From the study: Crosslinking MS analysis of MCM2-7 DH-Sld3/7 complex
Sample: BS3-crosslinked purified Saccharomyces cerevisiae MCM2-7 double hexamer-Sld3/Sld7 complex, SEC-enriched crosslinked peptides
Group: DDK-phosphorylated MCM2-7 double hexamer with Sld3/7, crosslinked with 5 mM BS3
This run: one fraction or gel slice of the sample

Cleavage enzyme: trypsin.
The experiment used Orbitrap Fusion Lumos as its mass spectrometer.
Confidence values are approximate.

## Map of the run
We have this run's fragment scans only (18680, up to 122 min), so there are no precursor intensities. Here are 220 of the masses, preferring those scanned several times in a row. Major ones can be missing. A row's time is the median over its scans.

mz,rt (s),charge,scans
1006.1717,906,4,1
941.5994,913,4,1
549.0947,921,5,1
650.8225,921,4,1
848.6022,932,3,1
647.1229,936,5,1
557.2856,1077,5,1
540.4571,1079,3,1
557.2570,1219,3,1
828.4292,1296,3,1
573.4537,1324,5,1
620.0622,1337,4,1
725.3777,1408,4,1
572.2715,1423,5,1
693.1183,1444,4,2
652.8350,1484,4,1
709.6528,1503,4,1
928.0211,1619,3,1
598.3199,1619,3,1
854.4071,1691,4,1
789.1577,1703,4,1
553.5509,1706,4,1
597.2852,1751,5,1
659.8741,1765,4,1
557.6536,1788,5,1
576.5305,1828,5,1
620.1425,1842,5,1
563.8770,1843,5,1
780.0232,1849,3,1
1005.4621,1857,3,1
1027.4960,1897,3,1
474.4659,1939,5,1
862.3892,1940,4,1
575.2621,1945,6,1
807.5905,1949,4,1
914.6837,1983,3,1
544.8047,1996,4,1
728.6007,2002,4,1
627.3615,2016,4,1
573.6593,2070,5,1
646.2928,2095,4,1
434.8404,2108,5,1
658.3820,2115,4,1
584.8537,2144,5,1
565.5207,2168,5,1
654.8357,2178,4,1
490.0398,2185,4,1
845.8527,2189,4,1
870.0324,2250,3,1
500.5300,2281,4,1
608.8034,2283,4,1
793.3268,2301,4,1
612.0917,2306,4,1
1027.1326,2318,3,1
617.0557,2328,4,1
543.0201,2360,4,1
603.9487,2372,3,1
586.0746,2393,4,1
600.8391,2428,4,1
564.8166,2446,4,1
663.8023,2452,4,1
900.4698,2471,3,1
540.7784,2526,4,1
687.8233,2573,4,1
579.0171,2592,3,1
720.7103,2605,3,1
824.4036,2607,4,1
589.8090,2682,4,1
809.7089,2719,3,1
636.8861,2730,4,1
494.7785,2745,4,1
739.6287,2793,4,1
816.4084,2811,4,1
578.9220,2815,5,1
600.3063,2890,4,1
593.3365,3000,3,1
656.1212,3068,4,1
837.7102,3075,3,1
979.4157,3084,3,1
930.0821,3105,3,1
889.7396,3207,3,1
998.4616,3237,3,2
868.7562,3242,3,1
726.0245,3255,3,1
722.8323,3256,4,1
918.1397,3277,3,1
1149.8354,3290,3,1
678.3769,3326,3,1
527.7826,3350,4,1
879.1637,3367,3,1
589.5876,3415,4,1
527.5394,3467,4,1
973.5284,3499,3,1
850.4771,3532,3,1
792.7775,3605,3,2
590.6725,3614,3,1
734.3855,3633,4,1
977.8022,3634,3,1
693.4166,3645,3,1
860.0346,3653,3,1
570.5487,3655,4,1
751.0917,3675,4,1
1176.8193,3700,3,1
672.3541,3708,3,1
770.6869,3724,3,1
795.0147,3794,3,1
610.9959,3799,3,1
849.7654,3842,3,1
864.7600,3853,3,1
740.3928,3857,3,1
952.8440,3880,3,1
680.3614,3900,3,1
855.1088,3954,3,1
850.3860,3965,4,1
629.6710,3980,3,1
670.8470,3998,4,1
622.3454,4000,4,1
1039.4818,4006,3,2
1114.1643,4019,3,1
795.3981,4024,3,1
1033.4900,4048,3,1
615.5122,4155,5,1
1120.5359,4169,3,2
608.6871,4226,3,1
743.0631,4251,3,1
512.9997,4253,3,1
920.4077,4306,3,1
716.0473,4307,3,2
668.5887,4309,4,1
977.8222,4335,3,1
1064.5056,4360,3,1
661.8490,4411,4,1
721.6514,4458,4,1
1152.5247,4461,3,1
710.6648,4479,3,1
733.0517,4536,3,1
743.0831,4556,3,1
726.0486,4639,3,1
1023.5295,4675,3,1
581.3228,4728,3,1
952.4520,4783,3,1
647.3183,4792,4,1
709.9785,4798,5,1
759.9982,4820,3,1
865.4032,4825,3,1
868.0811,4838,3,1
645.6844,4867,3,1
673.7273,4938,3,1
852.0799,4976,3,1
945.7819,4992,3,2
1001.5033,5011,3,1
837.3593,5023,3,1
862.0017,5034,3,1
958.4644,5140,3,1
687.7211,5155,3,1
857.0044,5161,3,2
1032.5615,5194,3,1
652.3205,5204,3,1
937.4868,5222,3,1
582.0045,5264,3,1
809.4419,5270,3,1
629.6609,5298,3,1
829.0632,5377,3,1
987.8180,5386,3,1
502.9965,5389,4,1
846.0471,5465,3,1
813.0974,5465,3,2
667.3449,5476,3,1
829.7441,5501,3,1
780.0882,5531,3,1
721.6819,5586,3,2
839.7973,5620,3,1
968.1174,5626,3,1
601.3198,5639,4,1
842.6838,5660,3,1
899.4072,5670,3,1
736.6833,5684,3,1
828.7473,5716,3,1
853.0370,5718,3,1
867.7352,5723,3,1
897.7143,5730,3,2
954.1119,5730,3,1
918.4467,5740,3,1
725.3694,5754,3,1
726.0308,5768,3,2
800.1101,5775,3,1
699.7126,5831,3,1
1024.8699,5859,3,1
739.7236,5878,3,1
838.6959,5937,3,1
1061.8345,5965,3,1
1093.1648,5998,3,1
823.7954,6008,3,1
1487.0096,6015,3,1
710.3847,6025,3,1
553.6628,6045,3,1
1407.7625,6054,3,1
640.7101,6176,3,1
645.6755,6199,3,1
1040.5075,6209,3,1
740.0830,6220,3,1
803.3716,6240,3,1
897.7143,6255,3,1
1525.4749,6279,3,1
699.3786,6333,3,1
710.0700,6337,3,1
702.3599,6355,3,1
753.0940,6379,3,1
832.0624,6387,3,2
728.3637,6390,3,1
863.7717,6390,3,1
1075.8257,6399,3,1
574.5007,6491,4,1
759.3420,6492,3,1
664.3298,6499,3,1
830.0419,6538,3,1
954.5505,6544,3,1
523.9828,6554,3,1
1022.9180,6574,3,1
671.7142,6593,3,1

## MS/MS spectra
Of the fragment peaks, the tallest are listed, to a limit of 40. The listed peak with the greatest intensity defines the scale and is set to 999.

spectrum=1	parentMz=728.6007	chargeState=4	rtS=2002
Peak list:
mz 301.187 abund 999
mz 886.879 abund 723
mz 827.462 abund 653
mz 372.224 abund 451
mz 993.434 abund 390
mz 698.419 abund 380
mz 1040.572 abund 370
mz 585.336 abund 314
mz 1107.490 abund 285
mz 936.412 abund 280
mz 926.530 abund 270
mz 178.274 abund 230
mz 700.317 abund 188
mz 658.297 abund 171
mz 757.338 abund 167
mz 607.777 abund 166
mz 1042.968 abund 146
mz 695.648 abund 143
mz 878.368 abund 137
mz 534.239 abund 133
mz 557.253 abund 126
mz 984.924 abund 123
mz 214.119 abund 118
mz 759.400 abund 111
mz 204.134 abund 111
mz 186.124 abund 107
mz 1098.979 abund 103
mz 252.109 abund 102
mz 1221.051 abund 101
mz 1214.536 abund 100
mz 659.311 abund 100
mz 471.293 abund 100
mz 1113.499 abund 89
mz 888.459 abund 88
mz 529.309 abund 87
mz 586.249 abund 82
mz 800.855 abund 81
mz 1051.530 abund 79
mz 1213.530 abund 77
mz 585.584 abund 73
Peptide call: NHKEEM(ox)SQLTGQNSGDVNVEINVAPGK
Probability: 99%
Matched peaks: 301.19 -> y3, 886.88 -> b16^2+, 827.46 -> y8, 372.22 -> y4, 993.43 -> b18^2+, 698.42 -> y7, 1040.57 -> y10, 585.34 -> y6, 1107.49 -> b20^2+, 936.41 -> b17^2+, 926.53 -> y9, 700.32 -> b12^2+, 757.34 -> b13^2+, 607.78 -> b10^2+, 1042.97 -> b19^2+, 695.65 -> b19^3+, 878.37 -> b16-NH3^2+, 534.24 -> b14^3+, 557.25 -> b9^2+, 984.92 -> b18-NH3^2+, 214.12 -> VN internal, 204.13 -> y2, 186.12 -> y2-H2O, 1098.98 -> b20-NH3^2+, 252.11 -> b2, 1221.05 -> b22^2+, 1214.54 -> b10, 471.29 -> y5, 1113.50 -> b9, 800.86 -> b14^2+

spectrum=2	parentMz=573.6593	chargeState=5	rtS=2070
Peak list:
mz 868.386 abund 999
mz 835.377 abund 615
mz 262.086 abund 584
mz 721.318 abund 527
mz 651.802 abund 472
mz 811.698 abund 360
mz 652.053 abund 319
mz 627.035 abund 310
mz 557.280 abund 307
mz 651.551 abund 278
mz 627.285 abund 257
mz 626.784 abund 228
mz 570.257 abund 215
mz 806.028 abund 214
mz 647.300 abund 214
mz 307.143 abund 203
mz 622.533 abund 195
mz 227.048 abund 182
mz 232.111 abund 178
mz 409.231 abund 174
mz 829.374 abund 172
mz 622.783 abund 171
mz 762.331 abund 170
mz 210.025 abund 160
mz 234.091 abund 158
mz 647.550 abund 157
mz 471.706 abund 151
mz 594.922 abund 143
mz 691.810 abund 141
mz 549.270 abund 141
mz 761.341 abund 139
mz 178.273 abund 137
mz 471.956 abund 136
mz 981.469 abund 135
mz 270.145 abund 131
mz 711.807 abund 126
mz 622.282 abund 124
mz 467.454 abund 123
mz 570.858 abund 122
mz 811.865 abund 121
Peptide call: TC(cam)VADESHAGC(cam)EKSLHTLFGDELC(cam)K
Probability: 90%
Protein: Albumin (ALB, P02769, Bos taurus), a common contaminant
Matched peaks: 868.39 -> y7, 835.38 -> y22^3+, 262.09 -> b2, 721.32 -> y6, 811.70 -> y21^3+, 570.26 -> p-NH3^5+, 307.14 -> y2, 234.09 -> a2, 594.92 -> b16^3+, 549.27 -> y4, 981.47 -> y8

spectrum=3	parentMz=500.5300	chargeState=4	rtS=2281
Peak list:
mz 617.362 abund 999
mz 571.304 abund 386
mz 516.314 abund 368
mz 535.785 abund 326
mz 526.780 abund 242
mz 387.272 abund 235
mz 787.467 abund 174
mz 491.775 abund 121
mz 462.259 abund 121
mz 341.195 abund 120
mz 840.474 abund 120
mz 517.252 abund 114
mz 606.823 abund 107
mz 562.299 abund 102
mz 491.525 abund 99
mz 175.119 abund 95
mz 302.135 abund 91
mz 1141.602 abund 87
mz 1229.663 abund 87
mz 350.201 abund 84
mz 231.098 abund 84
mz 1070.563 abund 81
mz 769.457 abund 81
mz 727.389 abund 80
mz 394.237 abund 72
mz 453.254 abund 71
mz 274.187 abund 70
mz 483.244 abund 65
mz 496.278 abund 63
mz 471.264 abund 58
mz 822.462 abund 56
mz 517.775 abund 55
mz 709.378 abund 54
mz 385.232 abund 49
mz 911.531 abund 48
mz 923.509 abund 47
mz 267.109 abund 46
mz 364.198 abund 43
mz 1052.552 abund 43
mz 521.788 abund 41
Peptide call: EHIHPIITEAAK(ac)TELVR
Probability: 90%
Protein: DNA replication licensing factor MCM4 (MCM4, P30665)
Matched peaks: 617.36 -> y5, 571.30 -> b10^2+, 516.31 -> y4, 535.79 -> b9^2+, 526.78 -> b9-H2O^2+, 387.27 -> y3, 787.47 -> y6, 462.26 -> b8-H2O^2+, 840.47 -> b7, 517.25 -> b4, 606.82 -> b11^2+, 562.30 -> b10-H2O^2+, 175.12 -> y1, 302.14 -> TEA internal, 1141.60 -> b10, 231.10 -> TE internal, 1070.56 -> b9, 769.46 -> y6-H2O, 727.39 -> b6, 394.24 -> y6^2+, 274.19 -> y2, 496.28 -> p-NH3^4+, 471.26 -> b8^2+, 822.46 -> b7-H2O, 709.38 -> b6-H2O, 385.23 -> y6-H2O^2+, 911.53 -> y8-H2O, 923.51 -> b8-H2O, 267.11 -> b2, 364.20 -> b6^2+, 1052.55 -> b9-H2O

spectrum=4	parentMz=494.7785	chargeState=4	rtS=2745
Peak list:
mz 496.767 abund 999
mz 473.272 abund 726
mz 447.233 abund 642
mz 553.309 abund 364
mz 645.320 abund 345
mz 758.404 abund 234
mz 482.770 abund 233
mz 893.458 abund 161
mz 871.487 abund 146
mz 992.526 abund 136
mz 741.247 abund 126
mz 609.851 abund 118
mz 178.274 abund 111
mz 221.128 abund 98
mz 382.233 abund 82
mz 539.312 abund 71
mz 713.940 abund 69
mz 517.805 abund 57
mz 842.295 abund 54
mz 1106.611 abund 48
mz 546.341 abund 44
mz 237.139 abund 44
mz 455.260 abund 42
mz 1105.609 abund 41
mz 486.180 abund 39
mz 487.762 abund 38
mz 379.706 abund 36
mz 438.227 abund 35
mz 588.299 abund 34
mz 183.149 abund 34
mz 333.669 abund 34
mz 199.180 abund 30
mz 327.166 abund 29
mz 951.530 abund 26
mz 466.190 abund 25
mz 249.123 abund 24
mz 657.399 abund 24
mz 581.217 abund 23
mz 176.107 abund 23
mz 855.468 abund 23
Peptide call: HSIRGDINVLLLGDPGTAK
Probability: 90%
Protein: DNA replication licensing factor MCM2 (MCM2, P29469)
Matched peaks: 496.77 -> b9^2+, 473.27 -> y5, 447.23 -> b8^2+, 553.31 -> b10^2+, 645.32 -> y7, 758.40 -> y8, 893.46 -> b8, 871.49 -> y9, 992.53 -> b9, 609.85 -> b11^2+, 1106.61 -> b10 13C, 237.14 -> y5^2+, 455.26 -> y5-H2O, 1105.61 -> b10, 487.76 -> b9-H2O^2+, 379.71 -> y8^2+, 438.23 -> b8-H2O^2+, 588.30 -> y6, 333.67 -> b6^2+, 327.17 -> PGTA internal

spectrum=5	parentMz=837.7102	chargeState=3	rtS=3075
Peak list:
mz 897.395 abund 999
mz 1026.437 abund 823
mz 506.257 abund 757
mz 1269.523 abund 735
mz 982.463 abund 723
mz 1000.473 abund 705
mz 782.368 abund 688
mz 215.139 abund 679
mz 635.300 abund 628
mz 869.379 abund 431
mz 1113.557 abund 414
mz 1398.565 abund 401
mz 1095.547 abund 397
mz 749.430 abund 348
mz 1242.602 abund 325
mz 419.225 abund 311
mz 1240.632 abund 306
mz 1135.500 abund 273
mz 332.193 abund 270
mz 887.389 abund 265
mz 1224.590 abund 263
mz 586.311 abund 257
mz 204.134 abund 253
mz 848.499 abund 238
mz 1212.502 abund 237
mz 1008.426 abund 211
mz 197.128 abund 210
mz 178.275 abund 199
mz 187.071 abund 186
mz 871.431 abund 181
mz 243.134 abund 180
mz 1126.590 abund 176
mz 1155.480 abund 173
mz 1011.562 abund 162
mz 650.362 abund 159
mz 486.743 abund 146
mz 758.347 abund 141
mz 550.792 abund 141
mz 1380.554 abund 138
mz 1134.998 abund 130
Peptide call: EIETYHNLLEGGQ(deam)EDFESSGAGK
Probability: 98%
Matched peaks: 897.40 -> y9, 1026.44 -> y10, 506.26 -> y6, 1269.52 -> y13, 982.46 -> b8-H2O, 1000.47 -> b8, 782.37 -> y8, 215.14 -> a2, 635.30 -> y7, 869.38 -> b7-H2O, 1113.56 -> b9, 1398.57 -> y14, 1095.55 -> b9-H2O, 1242.60 -> b10, 419.23 -> y5, 1135.50 -> y21^2+ 13C, 332.19 -> y4, 887.39 -> b7, 1224.59 -> b10-H2O, 204.13 -> y2, 1212.50 -> y12, 1008.43 -> y10-H2O, 187.07 -> EG internal, 243.13 -> b2, 1155.48 -> y11, 1380.55 -> y14-H2O, 1135.00 -> y21^2+

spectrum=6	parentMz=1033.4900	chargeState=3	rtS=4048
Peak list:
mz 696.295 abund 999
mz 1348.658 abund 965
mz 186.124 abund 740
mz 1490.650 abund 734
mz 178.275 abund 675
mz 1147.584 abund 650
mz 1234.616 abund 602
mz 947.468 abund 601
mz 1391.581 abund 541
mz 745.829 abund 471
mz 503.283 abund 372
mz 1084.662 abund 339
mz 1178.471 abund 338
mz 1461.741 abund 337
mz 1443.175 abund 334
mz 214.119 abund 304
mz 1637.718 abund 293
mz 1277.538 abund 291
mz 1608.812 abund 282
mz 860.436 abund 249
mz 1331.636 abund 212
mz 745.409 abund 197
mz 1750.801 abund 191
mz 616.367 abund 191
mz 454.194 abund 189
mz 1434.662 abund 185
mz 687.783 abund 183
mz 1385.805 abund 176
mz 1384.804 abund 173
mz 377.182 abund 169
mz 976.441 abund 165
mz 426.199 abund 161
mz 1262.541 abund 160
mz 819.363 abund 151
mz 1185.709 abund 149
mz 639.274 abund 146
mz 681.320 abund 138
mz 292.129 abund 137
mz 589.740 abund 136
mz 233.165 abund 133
Peptide call: NVYQDNERDQEVFLNSLSSDEINELK
Probability: 99%
Protein: DNA replication licensing factor MCM6 (MCM6, P53091)
Matched peaks: 696.30 -> b11^2+, 1348.66 -> y12, 186.12 -> a2, 1490.65 -> b12, 1147.58 -> y10, 1234.62 -> y11, 947.47 -> y8, 1391.58 -> b11, 745.83 -> b12^2+, 503.28 -> y4, 1461.74 -> y13, 1443.18 -> y24^2+, 214.12 -> b2, 1637.72 -> b13, 1608.81 -> y14, 860.44 -> y7, 1331.64 -> y12-NH3, 745.41 -> y6, 1750.80 -> b14, 616.37 -> y5, 1434.66 -> y24-NH3^2+, 687.78 -> b11-NH3^2+, 377.18 -> b3, 976.44 -> b16^2+, 1262.54 -> b10, 819.36 -> b13^2+, 292.13 -> YQ internal

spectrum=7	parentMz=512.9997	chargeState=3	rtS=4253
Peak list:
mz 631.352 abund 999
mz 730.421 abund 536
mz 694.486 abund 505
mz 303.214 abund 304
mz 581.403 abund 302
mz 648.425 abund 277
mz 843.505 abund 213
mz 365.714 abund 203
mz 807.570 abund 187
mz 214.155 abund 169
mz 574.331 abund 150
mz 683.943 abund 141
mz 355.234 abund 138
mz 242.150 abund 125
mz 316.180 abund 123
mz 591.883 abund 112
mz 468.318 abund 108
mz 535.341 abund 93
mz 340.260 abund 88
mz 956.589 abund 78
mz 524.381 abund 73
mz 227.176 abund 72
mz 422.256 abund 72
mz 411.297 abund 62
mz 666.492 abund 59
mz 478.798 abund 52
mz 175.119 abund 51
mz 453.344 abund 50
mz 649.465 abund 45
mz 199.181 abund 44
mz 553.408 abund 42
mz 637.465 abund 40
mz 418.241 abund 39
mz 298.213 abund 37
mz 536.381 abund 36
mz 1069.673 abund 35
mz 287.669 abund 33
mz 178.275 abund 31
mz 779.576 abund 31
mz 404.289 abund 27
Peptide call: K(ac)ALLLLLVGGVDKR
Probability: 55%
Runners-up: (ac)-KALLLLLVGGVDKR (prob. 35%)
The fragments leave the site open.
Protein: DNA replication licensing factor MCM7 (MCM7, P38132)
Matched peaks, assuming the first: 631.35 -> y6, 730.42 -> y7, 694.49 -> b6, 303.21 -> y2, 581.40 -> b5, 648.43 -> y12^2+, 843.51 -> y8, 365.71 -> y7^2+, 807.57 -> b7, 214.16 -> a2, 574.33 -> y5, 683.94 -> y13^2+, 355.23 -> b3, 242.15 -> b2, 316.18 -> y6^2+, 591.88 -> y11^2+, 468.32 -> b4, 535.34 -> y10^2+, 340.26 -> LLL internal, 956.59 -> y9, 227.18 -> LL internal, 422.26 -> y8^2+, 411.30 -> ALLL internal, 666.49 -> a6, 478.80 -> y9^2+, 175.12 -> y1, 453.34 -> LLLL internal, 199.18 -> LL-CO internal, 553.41 -> a5, 418.24 -> y3, 298.21 -> ALL internal, 1069.67 -> y10, 287.67 -> y5^2+, 779.58 -> a7, 404.29 -> b7^2+

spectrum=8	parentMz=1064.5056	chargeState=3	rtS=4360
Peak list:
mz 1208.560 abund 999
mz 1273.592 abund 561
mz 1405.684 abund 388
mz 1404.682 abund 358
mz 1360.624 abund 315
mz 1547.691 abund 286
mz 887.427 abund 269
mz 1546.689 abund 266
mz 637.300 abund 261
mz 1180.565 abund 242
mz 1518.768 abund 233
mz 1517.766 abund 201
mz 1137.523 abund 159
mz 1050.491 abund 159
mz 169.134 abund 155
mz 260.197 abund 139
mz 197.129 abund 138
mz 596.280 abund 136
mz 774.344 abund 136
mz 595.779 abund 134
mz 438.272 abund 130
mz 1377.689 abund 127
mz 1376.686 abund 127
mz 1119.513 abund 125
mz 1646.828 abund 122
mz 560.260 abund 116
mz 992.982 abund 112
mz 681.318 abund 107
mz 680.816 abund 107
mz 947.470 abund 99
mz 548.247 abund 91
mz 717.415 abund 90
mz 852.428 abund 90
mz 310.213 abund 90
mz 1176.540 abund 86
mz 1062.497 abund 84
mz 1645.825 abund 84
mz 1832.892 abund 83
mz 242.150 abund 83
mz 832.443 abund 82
Peptide call: (ac)-SFDRPEIYSAPVLQGESPNDDDNTEIIK
Probability: 99%
Protein: Minichromosome maintenance protein 5 (MCM5, P29496)
Matched peaks: 1208.56 -> b10, 1273.59 -> y11, 1405.68 -> b12 13C, 1404.68 -> b12, 1360.62 -> y12, 1547.69 -> y14 13C, 887.43 -> b7, 1546.69 -> y14, 637.30 -> y11^2+, 1180.57 -> a10, 1518.77 -> b13 13C, 1517.77 -> b13, 1137.52 -> b9, 1050.49 -> b8, 169.13 -> PV-CO internal, 260.20 -> y2, 197.13 -> PV internal, 596.28 -> b10-H2O^2+ 13C, 774.34 -> b6, 595.78 -> b10-H2O^2+, 438.27 -> PVLQ internal, 1377.69 -> a12 13C, 1376.69 -> a12, 1119.51 -> b9-H2O, 1646.83 -> b14 13C, 560.26 -> b9-H2O^2+, 681.32 -> y12^2+ 13C, 680.82 -> y12^2+, 947.47 -> y8, 548.25 -> b4, 717.42 -> y6, 310.21 -> PVL internal, 1176.54 -> y10, 1062.50 -> y9, 1645.83 -> b14, 242.15 -> LQ internal, 832.44 -> y7

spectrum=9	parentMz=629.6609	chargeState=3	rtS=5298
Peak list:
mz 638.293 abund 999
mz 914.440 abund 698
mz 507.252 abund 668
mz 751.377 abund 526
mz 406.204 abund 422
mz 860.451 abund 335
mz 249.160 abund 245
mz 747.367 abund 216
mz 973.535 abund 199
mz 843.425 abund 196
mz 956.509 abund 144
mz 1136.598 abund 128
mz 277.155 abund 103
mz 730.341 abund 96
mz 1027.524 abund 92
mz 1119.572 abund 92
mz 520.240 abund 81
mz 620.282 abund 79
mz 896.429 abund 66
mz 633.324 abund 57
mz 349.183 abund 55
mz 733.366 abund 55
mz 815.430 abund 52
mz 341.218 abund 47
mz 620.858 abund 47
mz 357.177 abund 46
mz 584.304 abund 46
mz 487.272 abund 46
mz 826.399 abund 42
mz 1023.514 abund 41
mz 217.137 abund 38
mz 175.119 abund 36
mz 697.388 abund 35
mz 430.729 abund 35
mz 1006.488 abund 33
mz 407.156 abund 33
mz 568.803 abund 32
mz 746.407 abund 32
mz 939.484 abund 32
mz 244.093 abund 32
Peptide call: IYNELNLLYIMTGSSR
Probability: 99%
Protein: Cell division control protein 7 (CDC7, P06243)
Matched peaks: 638.29 -> y6, 914.44 -> y8, 507.25 -> y5, 751.38 -> y7, 406.20 -> y4, 860.45 -> b7, 249.16 -> a2, 747.37 -> b6, 973.54 -> b8, 843.43 -> b7-NH3, 956.51 -> b8-NH3, 1136.60 -> b9, 277.16 -> b2, 730.34 -> b6-NH3, 1027.52 -> y9, 1119.57 -> b9-NH3, 520.24 -> b4, 620.28 -> y6-H2O, 896.43 -> y8-H2O, 633.32 -> b5, 349.18 -> y3, 733.37 -> y7-H2O, 341.22 -> LNL internal, 357.18 -> NEL internal, 175.12 -> y1, 407.16 -> YNE internal, 244.09 -> NE internal

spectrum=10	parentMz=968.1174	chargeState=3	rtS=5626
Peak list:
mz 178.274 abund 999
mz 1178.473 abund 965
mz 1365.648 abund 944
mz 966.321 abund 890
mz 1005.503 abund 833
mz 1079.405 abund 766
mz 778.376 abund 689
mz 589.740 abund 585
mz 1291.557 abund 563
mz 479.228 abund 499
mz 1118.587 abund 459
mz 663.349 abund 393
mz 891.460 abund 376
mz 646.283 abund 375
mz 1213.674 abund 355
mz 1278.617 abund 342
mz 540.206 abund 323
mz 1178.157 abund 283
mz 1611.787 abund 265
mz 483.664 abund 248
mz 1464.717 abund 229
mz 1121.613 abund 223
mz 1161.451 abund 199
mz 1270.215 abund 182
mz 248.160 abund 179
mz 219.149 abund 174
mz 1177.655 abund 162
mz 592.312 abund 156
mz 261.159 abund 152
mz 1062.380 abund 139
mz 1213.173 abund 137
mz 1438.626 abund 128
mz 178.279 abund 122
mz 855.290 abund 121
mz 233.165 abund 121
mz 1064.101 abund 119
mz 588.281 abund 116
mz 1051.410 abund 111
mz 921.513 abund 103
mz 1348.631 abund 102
Peptide call: NSSSHSSC(triox)QLVIFVSC(cam)LNIDALC(cam)ATK
Probability: 75%
Protein: Cell division control protein 45 (CDC45, Q08032), if the peptide is right
Matched peaks: 1178.47 -> b11, 1365.65 -> y12, 966.32 -> b9, 1005.50 -> y9, 1079.41 -> b10, 778.38 -> y7, 589.74 -> b11^2+, 1291.56 -> b12, 479.23 -> y4, 1118.59 -> y10, 663.35 -> y6, 891.46 -> y8, 646.28 -> b12^2+, 1278.62 -> y11, 540.21 -> b10^2+, 1611.79 -> y14, 483.66 -> b9^2+, 1464.72 -> y13, 1161.45 -> b11-NH3, 248.16 -> y2, 592.31 -> y5, 261.16 -> IF internal, 1062.38 -> b10-NH3, 1438.63 -> b13, 233.17 -> IF-CO internal, 1051.41 -> a10, 1348.63 -> y12-NH3

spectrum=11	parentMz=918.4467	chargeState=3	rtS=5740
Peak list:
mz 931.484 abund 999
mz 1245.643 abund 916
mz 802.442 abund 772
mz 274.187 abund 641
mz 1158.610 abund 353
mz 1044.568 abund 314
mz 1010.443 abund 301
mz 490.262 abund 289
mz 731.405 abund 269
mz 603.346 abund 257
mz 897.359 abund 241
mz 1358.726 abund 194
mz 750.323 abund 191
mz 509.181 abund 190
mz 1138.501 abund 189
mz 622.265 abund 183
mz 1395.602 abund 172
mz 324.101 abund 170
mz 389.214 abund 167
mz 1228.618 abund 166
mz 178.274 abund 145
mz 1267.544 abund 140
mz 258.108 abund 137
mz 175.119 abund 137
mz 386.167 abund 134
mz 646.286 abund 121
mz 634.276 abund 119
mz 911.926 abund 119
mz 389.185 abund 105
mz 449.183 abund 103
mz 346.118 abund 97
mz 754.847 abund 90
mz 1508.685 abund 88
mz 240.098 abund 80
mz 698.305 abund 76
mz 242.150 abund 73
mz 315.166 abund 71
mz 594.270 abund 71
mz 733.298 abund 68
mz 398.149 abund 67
Peptide call: YC(cam)GQLQM(ox)IQEQISNLEAQITDVR
Probability: 99%
Matched peaks: 931.48 -> y8, 1245.64 -> y11, 802.44 -> y7, 274.19 -> y2, 1158.61 -> y10, 1044.57 -> y9, 1010.44 -> b8, 490.26 -> y4, 731.41 -> y6, 603.35 -> y5, 897.36 -> b7, 1358.73 -> y12, 750.32 -> b6, 509.18 -> b4, 1138.50 -> b9, 622.27 -> b5, 1395.60 -> b11, 324.10 -> b2, 389.21 -> y3, 1228.62 -> y11-NH3, 1267.54 -> b10, 258.11 -> QE internal, 175.12 -> y1, 386.17 -> QEQ internal, 389.19 -> LQM(ox) internal, 346.12 -> C(cam)GQ internal, 1508.69 -> b12, 240.10 -> QE-H2O internal, 242.15 -> QL internal, 315.17 -> ISN internal, 594.27 -> a5, 733.30 -> b6-NH3

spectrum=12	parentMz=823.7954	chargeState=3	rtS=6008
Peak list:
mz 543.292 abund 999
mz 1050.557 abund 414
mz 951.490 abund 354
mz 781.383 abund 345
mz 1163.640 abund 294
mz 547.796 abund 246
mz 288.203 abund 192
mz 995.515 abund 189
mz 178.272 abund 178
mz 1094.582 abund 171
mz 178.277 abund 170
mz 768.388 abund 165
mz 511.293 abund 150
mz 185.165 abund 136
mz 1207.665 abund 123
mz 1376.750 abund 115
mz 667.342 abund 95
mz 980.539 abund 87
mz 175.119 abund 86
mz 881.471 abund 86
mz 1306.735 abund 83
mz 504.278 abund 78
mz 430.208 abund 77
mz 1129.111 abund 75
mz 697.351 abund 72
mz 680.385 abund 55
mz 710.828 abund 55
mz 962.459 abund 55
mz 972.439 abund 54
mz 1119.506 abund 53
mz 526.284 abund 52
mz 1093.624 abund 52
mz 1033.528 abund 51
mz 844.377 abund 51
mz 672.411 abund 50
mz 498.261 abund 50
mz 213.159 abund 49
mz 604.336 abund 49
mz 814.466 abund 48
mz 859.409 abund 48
Peptide call: VIPQLTQEAINVIVK(ac)NYTDLR
Probability: 90%
Protein: DNA replication licensing factor MCM3 (MCM3, P24279)
Matched peaks: 1050.56 -> y8, 951.49 -> y7, 781.38 -> y6, 1163.64 -> y9, 288.20 -> y2, 185.17 -> a2, 1207.67 -> b11, 1376.75 -> y11, 667.34 -> y5, 980.54 -> b9, 175.12 -> y1, 1306.74 -> b12, 504.28 -> y4, 1129.11 -> y19^2+, 697.35 -> PQLTQE internal, 1093.62 -> b10, 1033.53 -> y8-NH3, 213.16 -> b2

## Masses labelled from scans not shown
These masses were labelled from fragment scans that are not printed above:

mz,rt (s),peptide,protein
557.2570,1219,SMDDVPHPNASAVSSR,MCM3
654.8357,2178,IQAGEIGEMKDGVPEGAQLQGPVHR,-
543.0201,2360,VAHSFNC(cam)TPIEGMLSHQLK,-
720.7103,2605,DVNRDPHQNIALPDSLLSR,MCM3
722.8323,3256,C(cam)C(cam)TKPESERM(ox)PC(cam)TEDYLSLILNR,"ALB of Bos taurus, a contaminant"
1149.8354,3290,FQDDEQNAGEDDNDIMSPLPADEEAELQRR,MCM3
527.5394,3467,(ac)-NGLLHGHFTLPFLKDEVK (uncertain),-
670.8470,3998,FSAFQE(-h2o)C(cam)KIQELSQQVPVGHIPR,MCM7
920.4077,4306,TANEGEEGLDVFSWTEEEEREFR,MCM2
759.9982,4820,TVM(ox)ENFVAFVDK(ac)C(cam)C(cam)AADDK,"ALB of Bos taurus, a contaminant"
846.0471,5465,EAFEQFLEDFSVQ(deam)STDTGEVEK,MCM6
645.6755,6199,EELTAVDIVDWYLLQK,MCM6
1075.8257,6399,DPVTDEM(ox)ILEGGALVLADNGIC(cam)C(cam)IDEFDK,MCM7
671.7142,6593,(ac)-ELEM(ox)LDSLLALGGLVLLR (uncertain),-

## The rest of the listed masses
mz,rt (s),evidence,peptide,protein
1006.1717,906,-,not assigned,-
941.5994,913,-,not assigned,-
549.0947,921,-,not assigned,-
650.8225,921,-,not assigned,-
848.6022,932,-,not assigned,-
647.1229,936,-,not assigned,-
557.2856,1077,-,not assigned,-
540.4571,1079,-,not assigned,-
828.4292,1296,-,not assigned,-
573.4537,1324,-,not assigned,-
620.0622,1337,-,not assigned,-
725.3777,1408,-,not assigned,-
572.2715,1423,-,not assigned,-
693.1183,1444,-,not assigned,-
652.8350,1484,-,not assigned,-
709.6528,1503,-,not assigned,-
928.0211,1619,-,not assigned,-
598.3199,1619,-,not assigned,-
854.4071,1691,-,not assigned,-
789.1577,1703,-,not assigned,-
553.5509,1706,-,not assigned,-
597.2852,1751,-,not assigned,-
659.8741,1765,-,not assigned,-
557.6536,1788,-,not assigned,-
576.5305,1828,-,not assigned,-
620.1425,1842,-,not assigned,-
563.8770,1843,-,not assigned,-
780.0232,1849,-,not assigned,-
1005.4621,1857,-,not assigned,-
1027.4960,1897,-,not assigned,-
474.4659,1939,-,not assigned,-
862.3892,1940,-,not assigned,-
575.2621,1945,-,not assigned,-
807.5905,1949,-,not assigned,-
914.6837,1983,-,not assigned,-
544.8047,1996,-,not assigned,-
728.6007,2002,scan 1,NHKEEM(ox)SQLTGQNSGDVNVEINVAPGK,-
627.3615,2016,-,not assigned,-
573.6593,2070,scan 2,TC(cam)VADESHAGC(cam)EKSLHTLFGDELC(cam)K,"ALB of Bos taurus, a contaminant"
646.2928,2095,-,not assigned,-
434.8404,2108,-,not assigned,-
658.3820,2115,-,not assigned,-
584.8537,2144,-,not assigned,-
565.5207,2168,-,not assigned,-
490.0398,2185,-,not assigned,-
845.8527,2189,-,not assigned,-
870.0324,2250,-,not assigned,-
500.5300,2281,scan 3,EHIHPIITEAAK(ac)TELVR,MCM4
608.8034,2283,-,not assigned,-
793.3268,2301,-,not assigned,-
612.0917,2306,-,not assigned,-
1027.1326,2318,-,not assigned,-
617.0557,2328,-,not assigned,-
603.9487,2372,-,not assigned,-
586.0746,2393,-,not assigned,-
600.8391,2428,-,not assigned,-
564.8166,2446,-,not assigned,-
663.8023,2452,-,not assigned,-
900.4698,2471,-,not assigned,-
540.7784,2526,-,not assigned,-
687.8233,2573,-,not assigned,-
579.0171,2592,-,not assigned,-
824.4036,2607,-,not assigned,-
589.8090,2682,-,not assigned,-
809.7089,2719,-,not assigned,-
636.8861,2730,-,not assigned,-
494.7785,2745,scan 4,HSIRGDINVLLLGDPGTAK,MCM2
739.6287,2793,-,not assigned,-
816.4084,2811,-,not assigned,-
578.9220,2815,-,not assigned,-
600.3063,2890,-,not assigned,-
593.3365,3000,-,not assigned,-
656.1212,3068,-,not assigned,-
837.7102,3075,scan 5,EIETYHNLLEGGQ(deam)EDFESSGAGK,-
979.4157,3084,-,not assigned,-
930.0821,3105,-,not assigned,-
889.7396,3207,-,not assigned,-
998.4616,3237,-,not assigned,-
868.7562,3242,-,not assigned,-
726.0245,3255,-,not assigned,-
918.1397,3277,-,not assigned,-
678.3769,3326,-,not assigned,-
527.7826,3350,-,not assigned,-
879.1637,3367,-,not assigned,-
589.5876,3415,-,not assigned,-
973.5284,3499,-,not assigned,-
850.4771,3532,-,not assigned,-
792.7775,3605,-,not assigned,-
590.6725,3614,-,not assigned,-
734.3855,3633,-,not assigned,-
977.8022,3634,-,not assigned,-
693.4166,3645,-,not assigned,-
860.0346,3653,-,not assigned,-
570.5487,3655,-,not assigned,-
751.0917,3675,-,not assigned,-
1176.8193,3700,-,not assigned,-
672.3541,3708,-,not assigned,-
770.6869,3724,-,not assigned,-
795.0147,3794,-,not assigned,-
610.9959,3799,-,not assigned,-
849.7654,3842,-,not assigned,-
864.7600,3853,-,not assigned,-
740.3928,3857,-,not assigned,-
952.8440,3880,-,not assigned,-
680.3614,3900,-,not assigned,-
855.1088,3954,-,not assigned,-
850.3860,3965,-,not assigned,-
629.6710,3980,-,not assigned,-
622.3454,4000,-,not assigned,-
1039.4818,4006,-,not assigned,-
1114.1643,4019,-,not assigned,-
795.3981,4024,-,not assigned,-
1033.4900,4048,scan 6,NVYQDNERDQEVFLNSLSSDEINELK,MCM6
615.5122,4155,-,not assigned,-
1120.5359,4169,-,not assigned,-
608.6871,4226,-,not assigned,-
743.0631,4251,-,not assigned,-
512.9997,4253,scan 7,K(ac)ALLLLLVGGVDKR (site uncertain),MCM7
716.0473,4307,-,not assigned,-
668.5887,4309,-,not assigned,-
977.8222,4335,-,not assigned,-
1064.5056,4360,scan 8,(ac)-SFDRPEIYSAPVLQGESPNDDDNTEIIK,MCM5
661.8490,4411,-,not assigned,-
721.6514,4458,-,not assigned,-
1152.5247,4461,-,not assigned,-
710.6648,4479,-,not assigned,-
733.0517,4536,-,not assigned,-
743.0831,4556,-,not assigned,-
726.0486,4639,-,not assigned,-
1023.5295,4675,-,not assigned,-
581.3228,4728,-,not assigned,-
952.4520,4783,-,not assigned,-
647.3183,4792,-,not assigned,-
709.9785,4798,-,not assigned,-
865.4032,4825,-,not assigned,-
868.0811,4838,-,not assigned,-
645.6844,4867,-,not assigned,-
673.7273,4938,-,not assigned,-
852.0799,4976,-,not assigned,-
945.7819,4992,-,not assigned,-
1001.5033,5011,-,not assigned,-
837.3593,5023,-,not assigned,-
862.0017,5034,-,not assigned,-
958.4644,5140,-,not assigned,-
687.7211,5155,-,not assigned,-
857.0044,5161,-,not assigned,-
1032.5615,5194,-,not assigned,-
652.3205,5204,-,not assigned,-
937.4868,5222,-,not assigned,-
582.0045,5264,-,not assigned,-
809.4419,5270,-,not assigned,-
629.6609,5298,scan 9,IYNELNLLYIMTGSSR,CDC7
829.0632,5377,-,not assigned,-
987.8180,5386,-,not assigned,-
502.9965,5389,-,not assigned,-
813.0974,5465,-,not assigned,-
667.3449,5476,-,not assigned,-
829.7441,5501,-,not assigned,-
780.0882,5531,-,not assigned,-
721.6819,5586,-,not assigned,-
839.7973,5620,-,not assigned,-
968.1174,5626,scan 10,NSSSHSSC(triox)QLVIFVSC(cam)LNIDALC(cam)ATK (uncertain),"CDC45, if the peptide is right"
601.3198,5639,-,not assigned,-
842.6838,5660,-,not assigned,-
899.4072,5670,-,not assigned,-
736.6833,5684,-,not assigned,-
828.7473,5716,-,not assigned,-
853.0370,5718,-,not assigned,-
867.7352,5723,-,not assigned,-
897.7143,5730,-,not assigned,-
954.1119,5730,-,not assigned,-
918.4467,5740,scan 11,YC(cam)GQLQM(ox)IQEQISNLEAQITDVR,-
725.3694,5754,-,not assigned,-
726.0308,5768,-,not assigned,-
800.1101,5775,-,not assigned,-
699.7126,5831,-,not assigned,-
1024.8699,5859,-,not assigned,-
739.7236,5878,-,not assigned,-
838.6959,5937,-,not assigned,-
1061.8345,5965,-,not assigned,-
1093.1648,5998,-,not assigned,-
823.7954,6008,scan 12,VIPQLTQEAINVIVK(ac)NYTDLR,MCM3
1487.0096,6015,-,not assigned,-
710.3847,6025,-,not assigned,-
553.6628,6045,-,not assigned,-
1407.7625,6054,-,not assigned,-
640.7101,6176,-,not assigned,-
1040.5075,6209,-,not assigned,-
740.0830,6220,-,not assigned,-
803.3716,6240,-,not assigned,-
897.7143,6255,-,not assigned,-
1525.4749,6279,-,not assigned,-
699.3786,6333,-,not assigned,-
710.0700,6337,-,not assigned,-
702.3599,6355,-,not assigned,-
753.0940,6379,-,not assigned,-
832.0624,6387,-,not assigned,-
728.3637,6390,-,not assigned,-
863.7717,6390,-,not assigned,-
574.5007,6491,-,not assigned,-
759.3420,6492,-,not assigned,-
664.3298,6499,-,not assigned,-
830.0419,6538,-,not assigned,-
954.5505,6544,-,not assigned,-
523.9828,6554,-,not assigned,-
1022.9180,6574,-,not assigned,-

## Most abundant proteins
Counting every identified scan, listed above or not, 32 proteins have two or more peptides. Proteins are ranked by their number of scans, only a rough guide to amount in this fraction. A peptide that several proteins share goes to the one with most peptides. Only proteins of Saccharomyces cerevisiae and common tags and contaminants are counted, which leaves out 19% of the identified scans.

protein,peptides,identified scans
"DNA replication licensing factor MCM3 (MCM3, P24279)",85,405
"DNA replication licensing factor MCM2 (MCM2, P29469)",60,317
"Minichromosome maintenance protein 5 (MCM5, P29496)",59,314
"DNA replication licensing factor MCM7 (MCM7, P38132)",64,295
"DNA replication licensing factor MCM4 (MCM4, P30665)",46,194
"DNA replication licensing factor MCM6 (MCM6, P53091)",57,192
"Albumin (ALB, P02769, Bos taurus), a common contaminant",38,128
"DNA replication regulator SLD3 (SLD3, P53135)",34,61
"Mitochondrial morphogenesis protein SLD7 (SLD7, Q08457)",18,39
"Cell division control protein 45 (CDC45, Q08032)",19,33
"Protease 1 (P15636, Achromobacter lyticus), a common contaminant",17,25
"Cell division control protein 7 (CDC7, P06243)",7,10
"Heat shock protein SSA2 (SSA2, P10592)",6,6
"Origin recognition complex subunit 4 (ORC4, P54791)",5,6
"DDK kinase regulatory subunit DBF4 (DBF4, P32325)",5,6
"Heat shock protein SSA1 (SSA1, P10591)",4,6
"E3 ubiquitin-protein ligase TOM1 (TOM1, Q03280)",4,5
"Origin recognition complex subunit 1 (ORC1, P54784)",3,5
"6-phosphofructo-2-kinase 1 (PFK26, P40433)",4,4
"Ribosome-associated molecular chaperone SSB2 (SSB2, P40150)",4,4
"Cell division control protein 48 (CDC48, P25694)",3,4
"Serine/threonine-protein kinase MEC1 (MEC1, P38111)",3,3
"ATP-dependent 6-phosphofructokinase subunit alpha (PFK1, P16861)",3,3
"Multifunctional protein URA2 (URA2, P07259)",3,3
"Origin recognition complex subunit 2 (ORC2, P32833)",2,3
"Elongation factor 1-alpha (TEF1, P02994)",2,2
"Enolase 1 (ENO1, P00924)",2,2
"3-isopropylmalate dehydratase (LEU1, P07264)",2,2
"Small ribosomal subunit protein uS3 (RPS3, P05750)",2,2
"Heat shock protein 26 (HSP26, P15992)",2,2
"Fructose-bisphosphate aldolase (FBA1, P14540)",2,2
"Prolyl 3,4-dihydroxylase TPA1 (TPA1, P40032)",2,2